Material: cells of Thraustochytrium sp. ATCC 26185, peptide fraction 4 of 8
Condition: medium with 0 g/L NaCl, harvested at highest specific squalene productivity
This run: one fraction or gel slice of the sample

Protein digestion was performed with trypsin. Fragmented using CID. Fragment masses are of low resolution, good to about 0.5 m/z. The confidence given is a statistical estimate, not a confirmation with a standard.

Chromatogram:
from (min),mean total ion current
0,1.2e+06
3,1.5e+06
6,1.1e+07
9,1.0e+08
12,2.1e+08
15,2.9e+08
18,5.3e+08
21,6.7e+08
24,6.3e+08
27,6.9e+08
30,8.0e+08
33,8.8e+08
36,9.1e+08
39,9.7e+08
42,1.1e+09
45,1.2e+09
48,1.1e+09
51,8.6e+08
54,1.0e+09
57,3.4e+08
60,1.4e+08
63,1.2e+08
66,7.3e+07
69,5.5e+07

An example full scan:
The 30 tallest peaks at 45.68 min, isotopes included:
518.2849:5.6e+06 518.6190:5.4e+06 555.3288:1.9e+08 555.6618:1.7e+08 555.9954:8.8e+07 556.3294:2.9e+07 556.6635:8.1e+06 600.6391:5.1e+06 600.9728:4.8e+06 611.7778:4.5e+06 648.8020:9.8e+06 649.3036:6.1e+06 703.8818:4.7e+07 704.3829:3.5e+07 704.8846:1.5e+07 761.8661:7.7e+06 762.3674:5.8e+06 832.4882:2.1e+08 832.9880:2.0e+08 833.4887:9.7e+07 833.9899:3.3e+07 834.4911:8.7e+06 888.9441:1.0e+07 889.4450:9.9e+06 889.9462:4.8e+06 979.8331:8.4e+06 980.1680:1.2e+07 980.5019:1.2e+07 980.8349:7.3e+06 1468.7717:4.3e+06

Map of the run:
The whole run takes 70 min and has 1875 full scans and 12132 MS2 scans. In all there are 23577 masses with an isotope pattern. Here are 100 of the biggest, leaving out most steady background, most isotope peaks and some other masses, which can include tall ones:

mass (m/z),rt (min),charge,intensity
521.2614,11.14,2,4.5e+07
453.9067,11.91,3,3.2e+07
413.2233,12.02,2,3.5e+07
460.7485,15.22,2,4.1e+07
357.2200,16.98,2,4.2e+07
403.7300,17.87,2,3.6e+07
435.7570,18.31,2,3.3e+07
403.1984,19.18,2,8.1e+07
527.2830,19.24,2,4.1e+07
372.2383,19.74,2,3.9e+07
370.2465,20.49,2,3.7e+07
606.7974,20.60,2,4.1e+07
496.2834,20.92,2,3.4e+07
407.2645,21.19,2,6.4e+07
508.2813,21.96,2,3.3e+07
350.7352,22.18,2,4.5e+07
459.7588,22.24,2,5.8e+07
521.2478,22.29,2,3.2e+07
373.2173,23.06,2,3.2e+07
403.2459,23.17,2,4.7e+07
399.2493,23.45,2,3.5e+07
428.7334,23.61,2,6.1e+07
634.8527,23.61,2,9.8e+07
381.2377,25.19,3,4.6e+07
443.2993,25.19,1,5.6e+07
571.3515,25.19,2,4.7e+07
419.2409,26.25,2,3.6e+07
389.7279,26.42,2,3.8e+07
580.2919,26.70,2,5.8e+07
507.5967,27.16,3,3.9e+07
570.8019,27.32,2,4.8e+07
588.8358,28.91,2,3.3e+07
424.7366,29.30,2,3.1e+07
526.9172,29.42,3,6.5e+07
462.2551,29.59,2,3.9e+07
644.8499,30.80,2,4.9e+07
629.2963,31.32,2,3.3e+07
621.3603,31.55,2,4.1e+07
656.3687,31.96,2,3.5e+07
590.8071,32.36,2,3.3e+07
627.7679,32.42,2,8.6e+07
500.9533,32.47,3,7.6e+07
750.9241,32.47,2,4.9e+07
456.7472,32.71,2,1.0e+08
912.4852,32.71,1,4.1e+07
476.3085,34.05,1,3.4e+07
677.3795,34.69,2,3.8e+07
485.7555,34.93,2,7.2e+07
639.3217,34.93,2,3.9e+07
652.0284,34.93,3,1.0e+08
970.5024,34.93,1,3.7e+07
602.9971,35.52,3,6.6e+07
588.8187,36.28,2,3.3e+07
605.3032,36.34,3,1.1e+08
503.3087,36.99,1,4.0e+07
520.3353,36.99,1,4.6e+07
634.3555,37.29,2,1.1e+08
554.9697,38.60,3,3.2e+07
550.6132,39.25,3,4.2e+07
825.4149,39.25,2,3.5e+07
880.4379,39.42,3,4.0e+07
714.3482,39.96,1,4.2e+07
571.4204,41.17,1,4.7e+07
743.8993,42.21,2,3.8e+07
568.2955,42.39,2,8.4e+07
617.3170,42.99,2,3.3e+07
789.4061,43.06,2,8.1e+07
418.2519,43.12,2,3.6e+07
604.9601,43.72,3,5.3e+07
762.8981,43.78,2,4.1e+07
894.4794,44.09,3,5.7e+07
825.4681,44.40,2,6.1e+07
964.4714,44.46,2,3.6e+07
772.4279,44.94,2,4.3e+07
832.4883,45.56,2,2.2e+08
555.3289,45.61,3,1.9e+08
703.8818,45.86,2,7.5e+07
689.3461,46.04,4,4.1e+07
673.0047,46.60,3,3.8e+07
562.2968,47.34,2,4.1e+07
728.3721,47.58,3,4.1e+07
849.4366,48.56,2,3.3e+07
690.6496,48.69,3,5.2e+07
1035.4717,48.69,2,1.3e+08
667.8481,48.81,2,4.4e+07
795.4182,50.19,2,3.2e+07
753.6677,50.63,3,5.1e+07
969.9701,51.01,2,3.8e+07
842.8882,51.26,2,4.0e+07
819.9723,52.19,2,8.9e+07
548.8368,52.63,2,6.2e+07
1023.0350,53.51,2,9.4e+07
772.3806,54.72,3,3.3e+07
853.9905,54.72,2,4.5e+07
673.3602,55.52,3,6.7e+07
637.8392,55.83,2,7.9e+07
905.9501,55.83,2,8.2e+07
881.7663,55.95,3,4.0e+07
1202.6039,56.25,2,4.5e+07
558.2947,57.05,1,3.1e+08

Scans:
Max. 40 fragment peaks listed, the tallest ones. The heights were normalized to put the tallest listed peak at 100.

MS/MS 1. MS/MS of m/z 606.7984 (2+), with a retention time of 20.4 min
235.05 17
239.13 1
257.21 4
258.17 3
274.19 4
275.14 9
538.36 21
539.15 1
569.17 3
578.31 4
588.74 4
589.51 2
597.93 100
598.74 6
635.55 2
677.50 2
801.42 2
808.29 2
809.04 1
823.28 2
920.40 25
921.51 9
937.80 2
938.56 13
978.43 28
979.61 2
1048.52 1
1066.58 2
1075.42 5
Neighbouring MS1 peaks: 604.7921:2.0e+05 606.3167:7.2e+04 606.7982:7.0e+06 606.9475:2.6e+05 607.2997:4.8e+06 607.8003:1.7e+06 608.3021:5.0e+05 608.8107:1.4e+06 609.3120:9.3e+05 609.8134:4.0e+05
Putative IDs:
1. HPGIMVGMDQK | high, 99%
Ions assigned:
  597.93 parent-H2O++
  978.43 y9
  920.40 b9-H2O
  538.36 y10++
  235.05 b2
  938.56 b9
  275.14 y2
  1075.42 y10
  274.19 b3-H2O
  257.21 y2-H2O
  578.31 y5
  979.61 y9 M+1
  823.28 b8
  635.55 b6
  1066.58 b10
  1048.52 b10-H2O

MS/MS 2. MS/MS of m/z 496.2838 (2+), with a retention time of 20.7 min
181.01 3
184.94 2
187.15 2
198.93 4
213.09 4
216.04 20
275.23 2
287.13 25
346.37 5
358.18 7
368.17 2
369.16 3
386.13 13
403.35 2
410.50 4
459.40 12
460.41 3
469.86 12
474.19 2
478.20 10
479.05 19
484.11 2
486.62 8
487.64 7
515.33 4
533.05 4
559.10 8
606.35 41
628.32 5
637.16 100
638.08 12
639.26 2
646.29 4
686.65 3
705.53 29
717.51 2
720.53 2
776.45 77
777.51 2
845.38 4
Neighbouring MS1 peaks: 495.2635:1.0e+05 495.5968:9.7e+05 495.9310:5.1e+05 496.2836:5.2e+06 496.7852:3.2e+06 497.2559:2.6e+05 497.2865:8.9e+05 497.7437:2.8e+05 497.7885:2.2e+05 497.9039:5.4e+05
Putative IDs:
1. SQAVFLAQK | high, 99%
Ions assigned:
  776.45 y7
  606.35 y5
  705.53 y6
  287.13 b3
  216.04 b2
  386.13 b4
  459.40 y4
  358.18 a4
  628.32 b6-H2O
  346.37 y3
  646.29 b6
  515.33 b5-H2O
  198.93 b2-NH3
  845.38 b8
  369.16 b4-NH3
  460.41 y4 M+1
  777.51 y7 M+1
  717.51 b7
  368.17 b4-H2O
  275.23 y2

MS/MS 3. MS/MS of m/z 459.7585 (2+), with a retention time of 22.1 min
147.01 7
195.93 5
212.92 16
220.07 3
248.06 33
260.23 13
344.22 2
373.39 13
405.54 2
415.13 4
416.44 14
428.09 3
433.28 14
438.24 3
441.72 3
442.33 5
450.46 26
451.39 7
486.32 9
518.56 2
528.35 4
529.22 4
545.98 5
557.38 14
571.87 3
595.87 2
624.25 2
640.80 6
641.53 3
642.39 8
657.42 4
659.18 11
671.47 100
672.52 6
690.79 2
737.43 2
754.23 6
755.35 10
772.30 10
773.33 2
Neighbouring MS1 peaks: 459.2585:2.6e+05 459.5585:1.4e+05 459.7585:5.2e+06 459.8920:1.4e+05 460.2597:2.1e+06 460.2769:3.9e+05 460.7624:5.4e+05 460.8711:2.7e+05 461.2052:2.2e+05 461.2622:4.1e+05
Putative IDs:
1. SC[+57.0215]NALLLK | high, 99%
Ions assigned:
  671.47 y6
  248.06 b2
  433.28 b4
  557.38 y5
  416.44 y7++
  260.23 y2
  373.39 y3
  659.18 b6
  755.35 b7-NH3
  772.30 b7
  486.32 y4
  642.39 b6-NH3
  147.01 y1
  754.23 b7-H2O
  672.52 y6 M+1
  528.35 b5-H2O
  415.13 b4-H2O
  220.07 a2
  344.22 b3-H2O
  773.33 b7 M+1

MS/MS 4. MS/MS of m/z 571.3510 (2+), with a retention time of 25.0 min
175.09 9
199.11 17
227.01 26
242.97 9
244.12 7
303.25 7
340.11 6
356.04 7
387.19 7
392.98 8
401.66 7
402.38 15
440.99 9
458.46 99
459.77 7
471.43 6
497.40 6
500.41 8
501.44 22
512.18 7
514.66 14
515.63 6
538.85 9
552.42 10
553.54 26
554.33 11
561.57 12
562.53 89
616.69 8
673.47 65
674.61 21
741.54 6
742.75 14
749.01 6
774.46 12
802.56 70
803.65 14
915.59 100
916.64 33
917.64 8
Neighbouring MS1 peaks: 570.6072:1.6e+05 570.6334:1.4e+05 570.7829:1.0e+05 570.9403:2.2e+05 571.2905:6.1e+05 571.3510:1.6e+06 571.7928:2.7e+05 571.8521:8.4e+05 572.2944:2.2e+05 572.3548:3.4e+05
Putative IDs:
1. LILEGDVVKR | high, 99%
Ions assigned:
  915.59 y8
  458.46 y8++
  562.53 parent-H2O++
  802.56 y7
  673.47 y6
  916.64 y8 M+1
  501.44 y4
  674.61 y6 M+1
  199.11 a2
  402.38 y3
  803.65 y7 M+1
  175.09 y1
  392.98 y7-H2O++
  303.25 y2

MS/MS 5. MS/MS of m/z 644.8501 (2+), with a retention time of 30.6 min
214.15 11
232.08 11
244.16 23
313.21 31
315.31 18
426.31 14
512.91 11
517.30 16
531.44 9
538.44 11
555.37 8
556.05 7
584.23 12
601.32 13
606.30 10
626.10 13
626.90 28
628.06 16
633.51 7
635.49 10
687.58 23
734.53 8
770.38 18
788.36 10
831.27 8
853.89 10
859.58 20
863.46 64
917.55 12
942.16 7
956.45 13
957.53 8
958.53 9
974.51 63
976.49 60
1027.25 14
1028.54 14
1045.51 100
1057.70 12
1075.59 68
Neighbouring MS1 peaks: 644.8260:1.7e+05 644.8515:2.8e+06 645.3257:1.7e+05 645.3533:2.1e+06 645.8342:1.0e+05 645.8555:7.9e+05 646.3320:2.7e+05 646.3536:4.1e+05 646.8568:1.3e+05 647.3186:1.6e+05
Putative IDs:
1. NVVIEQSFGAPK | high, 99%
Ions assigned:
  1045.51 b10
  1075.59 y10
  863.46 y8
  974.51 b9
  976.49 y9
  313.21 b3
  244.16 y2
  315.31 y3
  770.38 b7
  1028.54 b10-NH3
  426.31 b4
  956.45 b9-H2O
  917.55 b8
  538.44 y10++ or b5-NH3
  214.15 b2
  606.30 y6
  958.53 y9-H2O
  734.53 y7
  555.37 b5

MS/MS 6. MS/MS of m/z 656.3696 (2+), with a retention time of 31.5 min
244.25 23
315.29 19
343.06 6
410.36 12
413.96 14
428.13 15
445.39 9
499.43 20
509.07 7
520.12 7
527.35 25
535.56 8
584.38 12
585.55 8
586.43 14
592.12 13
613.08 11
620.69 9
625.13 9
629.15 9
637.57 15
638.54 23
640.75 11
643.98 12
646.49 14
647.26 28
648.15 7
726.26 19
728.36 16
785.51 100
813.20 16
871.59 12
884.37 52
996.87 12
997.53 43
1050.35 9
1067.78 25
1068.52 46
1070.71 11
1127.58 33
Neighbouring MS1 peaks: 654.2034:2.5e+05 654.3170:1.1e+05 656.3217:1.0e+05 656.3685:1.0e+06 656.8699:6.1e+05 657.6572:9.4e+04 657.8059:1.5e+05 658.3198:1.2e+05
Putative IDs:
1. AIGGEVGAASALAPK | high, 99%
Ions assigned:
  785.51 y9
  884.37 y10 or b11
  1068.52 b13
  997.53 b12
  1127.58 y13
  647.26 parent-H2O++
  527.35 b6
  244.25 y2
  499.43 y5
  726.26 b9
  315.29 y3
  728.36 y8
  813.20 b10
  428.13 b5 or y4
  586.43 y6
  584.38 b7
  410.36 y4-H2O or b5-H2O
  1070.71 y12
  535.56 y12++
  509.07 b6-H2O

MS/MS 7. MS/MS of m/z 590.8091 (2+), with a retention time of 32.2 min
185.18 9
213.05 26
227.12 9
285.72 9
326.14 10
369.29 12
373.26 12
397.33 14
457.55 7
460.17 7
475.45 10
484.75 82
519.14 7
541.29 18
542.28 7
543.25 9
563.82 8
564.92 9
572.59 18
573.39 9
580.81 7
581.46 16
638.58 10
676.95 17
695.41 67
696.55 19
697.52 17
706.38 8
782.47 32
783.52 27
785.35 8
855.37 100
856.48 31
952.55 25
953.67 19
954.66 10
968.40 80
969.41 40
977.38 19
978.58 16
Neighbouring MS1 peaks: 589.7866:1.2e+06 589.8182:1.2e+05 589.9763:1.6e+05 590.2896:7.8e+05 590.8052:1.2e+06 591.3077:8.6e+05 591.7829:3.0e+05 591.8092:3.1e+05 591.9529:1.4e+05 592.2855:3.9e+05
Putative IDs:
1. VLIC[+57.0215]GYGDVGK | high, 99%
Ions assigned:
  855.37 y8
  484.75 y9++
  968.40 y9
  695.41 y7
  969.41 y9 M+1
  856.48 y8 M+1
  213.05 b2
  696.55 y7 M+1
  977.38 b9
  541.29 y10++
  475.45 y5
  326.14 b3
  185.18 a2
  543.25 b5
  706.38 b6

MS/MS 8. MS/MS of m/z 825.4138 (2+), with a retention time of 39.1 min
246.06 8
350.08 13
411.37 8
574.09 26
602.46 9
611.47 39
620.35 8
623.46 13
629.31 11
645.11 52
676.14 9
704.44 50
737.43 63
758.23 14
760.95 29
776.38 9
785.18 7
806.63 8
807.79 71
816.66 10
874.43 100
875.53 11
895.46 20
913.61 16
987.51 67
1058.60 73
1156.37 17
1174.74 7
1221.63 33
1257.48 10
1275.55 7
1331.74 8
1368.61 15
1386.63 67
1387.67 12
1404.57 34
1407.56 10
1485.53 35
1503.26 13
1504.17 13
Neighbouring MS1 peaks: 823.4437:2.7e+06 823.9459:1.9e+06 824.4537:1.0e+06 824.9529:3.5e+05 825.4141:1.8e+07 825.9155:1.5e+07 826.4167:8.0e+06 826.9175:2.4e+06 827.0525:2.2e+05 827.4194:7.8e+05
Putative IDs:
1. ELGEYALHNFTEVK | high, 99%
Ions assigned:
  874.43 y7
  1058.60 y9
  1386.63 b12-H2O
  987.51 y8
  737.43 y6
  645.11 b6-H2O
  704.44 y12++
  611.47 y10++
  1404.57 b12
  1221.63 y10
  760.95 y13++
  574.09 b5-H2O
  895.46 b8-H2O
  1156.37 b10-H2O
  913.61 b8
  758.23 b7-H2O
  623.46 y5
  875.53 y7 M+1
  1257.48 b11-H2O
  816.66 parent-H2O++
  1407.56 y12
  676.14 y11++
  602.46 y10-H2O++
  776.38 b7
  411.37 b4-H2O
  246.06 y2
  1174.74 b10
  1275.55 b11

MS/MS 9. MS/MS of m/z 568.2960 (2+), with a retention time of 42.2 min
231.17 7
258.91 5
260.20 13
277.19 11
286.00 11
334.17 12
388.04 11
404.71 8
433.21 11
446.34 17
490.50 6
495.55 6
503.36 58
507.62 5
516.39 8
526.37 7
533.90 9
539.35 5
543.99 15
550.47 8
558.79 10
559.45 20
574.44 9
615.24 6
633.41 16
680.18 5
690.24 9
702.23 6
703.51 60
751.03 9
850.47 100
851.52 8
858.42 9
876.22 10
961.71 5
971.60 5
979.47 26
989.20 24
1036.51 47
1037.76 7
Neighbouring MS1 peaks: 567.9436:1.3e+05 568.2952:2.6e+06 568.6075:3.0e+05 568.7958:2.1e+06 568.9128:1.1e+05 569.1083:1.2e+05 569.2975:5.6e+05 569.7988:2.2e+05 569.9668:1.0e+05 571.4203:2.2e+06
Putative IDs:
1. VGEFEAGWLK | high, 99%
Ions assigned:
  850.47 y7
  703.51 y6
  503.36 y4
  1036.51 y9
  979.47 y8
  559.45 parent-H2O++
  446.34 y3
  633.41 b6
  260.20 y2
  433.21 b4
  286.00 b3
  876.22 b8
  858.42 b8-H2O
  574.44 y5
  690.24 b7
  851.52 y7 M+1
  615.24 b6-H2O
  490.50 y8++
  971.60 b9-H2O

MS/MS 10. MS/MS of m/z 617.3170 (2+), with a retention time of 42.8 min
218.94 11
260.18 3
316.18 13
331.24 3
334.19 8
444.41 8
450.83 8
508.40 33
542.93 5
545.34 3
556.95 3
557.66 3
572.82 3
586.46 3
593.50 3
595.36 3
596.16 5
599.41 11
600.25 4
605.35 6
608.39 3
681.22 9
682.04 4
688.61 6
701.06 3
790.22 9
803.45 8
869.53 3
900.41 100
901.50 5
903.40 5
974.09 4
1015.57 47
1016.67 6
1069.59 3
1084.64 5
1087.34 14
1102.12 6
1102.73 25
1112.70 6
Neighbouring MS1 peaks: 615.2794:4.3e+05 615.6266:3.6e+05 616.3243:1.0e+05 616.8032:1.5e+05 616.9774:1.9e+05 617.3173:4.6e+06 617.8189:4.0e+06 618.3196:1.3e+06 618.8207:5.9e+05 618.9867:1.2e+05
Putative IDs:
1. MSDPDMILAIK | high, 99%
Ions assigned:
  900.41 y8
  1015.57 y9
  508.40 y9++
  1102.73 y10
  1087.34 b10
  316.18 b3-H2O
  218.94 b2
  790.22 b7
  803.45 y7
  334.19 b3
  450.83 y8++
  444.41 y4
  688.61 y6
  1016.67 y9 M+1
  903.40 b8
  901.50 y8 M+1
  1084.64 y10-H2O
  608.39 parent-H2O++
  260.18 y2
  331.24 y3
  1069.59 b10-H2O

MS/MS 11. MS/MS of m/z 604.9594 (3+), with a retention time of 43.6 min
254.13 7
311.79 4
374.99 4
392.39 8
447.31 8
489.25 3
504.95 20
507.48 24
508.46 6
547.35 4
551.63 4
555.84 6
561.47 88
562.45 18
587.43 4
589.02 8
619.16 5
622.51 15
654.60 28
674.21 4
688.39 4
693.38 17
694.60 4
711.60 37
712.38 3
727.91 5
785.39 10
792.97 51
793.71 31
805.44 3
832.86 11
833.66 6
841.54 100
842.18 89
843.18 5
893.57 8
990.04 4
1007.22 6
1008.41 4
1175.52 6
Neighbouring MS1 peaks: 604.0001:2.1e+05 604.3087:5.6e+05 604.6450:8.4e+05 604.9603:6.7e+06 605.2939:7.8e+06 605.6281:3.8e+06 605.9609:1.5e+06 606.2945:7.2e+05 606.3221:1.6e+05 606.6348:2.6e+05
Putative IDs:
1. MPYNIADDSLADFGRK | high, 99%
Ions assigned:
  841.54 y15++
  792.97 y14++
  711.60 y13++
  654.60 y12++
  507.48 y4
  504.95 y9++
  693.38 y6
  622.51 y5
  832.86 y15-H2O++ or y15-NH3++
  392.39 b3
  447.31 y8++
  589.02 y11-H2O++
  893.57 y8
  508.46 y4 M+1
  311.79 y5++
  587.43 b11-H2O++
  805.44 b7

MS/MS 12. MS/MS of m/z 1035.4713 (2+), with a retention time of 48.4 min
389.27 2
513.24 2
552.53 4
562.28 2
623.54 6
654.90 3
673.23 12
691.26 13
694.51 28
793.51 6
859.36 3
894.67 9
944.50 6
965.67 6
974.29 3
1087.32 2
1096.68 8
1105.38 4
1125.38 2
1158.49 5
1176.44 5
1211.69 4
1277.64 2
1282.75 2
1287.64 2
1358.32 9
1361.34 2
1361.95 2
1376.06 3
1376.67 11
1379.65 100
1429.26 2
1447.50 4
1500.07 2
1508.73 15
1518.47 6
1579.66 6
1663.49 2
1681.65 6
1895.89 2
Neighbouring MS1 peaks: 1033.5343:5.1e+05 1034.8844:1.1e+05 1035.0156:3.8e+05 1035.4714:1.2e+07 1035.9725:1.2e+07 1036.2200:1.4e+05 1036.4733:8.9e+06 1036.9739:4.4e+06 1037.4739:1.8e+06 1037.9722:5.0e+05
Putative IDs:
1. SGADC[+57.0215]AEPADM[+15.9949]ATVAAFTLR | fairly high, 90%
Ions assigned:
  1379.65 y13
  1508.73 y14
  691.26 b7
  673.23 b7-H2O
  1096.68 y10
  1681.65 b17
  1579.66 y15
  1211.69 y11
  974.29 b10
  859.36 b9
  562.28 b6
  389.27 y3
  1282.75 y12
  1895.89 b19

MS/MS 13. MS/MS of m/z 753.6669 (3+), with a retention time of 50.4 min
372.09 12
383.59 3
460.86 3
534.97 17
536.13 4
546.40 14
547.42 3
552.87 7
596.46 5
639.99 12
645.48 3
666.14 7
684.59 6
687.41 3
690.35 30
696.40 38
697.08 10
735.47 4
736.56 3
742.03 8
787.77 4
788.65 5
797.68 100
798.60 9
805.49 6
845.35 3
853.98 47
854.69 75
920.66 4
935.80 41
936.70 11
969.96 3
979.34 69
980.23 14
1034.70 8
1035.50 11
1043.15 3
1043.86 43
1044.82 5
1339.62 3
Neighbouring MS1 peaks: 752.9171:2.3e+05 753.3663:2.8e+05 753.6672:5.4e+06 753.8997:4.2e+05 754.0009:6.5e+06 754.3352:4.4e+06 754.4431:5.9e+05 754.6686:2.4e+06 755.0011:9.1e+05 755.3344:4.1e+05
Putative IDs:
1. [+42.0106]-MESYISDLSRDDC[+57.0215]VYHAR | high, 99%
Ions assigned:
  797.68 y13++
  979.34 y16++
  853.98 y14++
  1043.86 y17++
  935.80 y15++
  696.40 y11++
  534.97 b9++
  546.40 y4
  639.99 y10++
  372.09 b3-H2O
  1035.50 y8
  1034.70 y17-H2O++ or b17-NH3++
  805.49 y6
  596.46 y9++
  920.66 y7
  735.47 b6-H2O
  969.96 y16-H2O++
  1043.15 b17++
  687.41 y11-H2O++
  547.42 y4 M+1
  460.86 y7++
  1339.62 b11
  645.48 y5

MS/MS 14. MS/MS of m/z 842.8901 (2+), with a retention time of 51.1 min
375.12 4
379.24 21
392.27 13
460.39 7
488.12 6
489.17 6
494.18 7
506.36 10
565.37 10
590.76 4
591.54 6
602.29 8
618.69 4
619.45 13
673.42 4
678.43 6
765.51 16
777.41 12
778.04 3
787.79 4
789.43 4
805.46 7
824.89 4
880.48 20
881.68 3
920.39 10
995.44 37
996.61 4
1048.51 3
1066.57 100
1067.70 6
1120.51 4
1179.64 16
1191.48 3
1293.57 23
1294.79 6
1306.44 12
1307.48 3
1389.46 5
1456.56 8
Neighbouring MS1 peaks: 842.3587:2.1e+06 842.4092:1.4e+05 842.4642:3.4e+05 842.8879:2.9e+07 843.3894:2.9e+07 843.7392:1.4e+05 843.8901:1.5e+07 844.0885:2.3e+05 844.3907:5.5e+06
Against scan 11, this peptide measures about 128.09 Da lighter. The peaks in common include that scan's b3 and b7. Shifted by that mass: scan 11's y4 to 379.24 (y3 here), y5 to 494.18 (y4 here), y6 to 565.37 (y5 here), y8 to 765.51 (y7 here).
Putative IDs:
1. MPYNIADDSLADFGR | high, 99%
Ions assigned:
  1066.57 y10
  995.44 y9
  1293.57 y12
  379.24 y3
  880.48 y8
  765.51 y7
  1179.64 y11
  392.27 b3
  619.45 b5
  1306.44 b12
  777.41 y14++ or a7
  565.37 y5
  920.39 b8
  506.36 b4
  1456.56 y13
  602.29 b5-NH3
  805.46 b7
  494.18 y4
  591.54 a5
  489.17 b4-NH3
  488.12 b4-H2O
  1067.70 y10 M+1
  678.43 y6
  996.61 y9 M+1
  1120.51 b10
  673.42 b6-NH3
  1191.48 b11
  881.68 y8 M+1
  1307.48 b12 M+1
  1048.51 y10-H2O

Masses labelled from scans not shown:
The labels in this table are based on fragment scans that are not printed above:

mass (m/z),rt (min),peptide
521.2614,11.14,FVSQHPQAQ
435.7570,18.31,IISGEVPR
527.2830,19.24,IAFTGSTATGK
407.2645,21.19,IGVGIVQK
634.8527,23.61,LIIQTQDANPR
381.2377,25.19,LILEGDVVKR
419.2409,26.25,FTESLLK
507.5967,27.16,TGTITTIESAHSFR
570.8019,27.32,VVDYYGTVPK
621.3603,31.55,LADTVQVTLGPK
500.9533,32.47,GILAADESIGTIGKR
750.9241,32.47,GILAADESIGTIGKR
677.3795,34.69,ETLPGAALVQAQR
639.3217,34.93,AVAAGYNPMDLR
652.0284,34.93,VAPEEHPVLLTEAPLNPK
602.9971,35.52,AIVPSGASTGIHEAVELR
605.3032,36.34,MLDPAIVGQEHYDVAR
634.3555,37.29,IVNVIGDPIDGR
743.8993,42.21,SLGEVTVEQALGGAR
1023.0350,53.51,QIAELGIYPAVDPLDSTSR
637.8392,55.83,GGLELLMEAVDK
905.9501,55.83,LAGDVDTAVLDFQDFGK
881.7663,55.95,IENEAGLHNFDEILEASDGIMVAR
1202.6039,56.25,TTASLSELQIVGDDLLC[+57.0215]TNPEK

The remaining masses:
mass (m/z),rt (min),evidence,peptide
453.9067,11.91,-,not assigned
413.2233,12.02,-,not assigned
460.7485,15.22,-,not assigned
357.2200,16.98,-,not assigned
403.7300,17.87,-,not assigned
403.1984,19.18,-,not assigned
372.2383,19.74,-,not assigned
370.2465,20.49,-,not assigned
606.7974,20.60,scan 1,HPGIMVGMDQK
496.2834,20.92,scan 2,SQAVFLAQK
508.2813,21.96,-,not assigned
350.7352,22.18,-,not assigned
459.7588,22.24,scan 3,SC[+57.0215]NALLLK
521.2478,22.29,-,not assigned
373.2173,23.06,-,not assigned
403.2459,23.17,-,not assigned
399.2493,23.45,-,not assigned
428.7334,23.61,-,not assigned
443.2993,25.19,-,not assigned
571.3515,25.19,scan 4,LILEGDVVKR
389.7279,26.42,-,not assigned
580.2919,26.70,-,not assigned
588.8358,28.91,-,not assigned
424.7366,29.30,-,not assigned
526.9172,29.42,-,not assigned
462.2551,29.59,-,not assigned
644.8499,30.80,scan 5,NVVIEQSFGAPK
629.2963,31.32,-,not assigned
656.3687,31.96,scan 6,AIGGEVGAASALAPK
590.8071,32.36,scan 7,VLIC[+57.0215]GYGDVGK
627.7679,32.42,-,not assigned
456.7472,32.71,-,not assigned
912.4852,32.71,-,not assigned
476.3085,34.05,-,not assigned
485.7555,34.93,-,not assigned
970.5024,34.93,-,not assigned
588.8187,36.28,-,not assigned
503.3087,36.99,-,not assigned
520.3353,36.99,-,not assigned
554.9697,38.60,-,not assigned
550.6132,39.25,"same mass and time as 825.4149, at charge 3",ELGEYALHNFTEVK
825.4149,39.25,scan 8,ELGEYALHNFTEVK
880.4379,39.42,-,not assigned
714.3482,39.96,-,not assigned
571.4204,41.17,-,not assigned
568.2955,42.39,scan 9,VGEFEAGWLK
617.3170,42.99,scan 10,MSDPDMILAIK
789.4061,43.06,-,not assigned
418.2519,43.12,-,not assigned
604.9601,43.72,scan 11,MPYNIADDSLADFGRK
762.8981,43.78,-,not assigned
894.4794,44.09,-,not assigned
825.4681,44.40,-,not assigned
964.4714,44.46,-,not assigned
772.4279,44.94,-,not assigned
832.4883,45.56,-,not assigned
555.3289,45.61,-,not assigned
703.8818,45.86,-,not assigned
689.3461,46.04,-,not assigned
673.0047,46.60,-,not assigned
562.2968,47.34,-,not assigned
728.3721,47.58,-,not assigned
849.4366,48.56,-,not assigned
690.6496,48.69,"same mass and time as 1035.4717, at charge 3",SGADC[+57.0215]AEPADM[+15.9949]ATVAAFTLR
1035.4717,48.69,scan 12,SGADC[+57.0215]AEPADM[+15.9949]ATVAAFTLR
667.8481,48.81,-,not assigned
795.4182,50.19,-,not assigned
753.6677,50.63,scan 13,[+42.0106]-MESYISDLSRDDC[+57.0215]VYHAR
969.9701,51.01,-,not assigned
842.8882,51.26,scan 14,MPYNIADDSLADFGR
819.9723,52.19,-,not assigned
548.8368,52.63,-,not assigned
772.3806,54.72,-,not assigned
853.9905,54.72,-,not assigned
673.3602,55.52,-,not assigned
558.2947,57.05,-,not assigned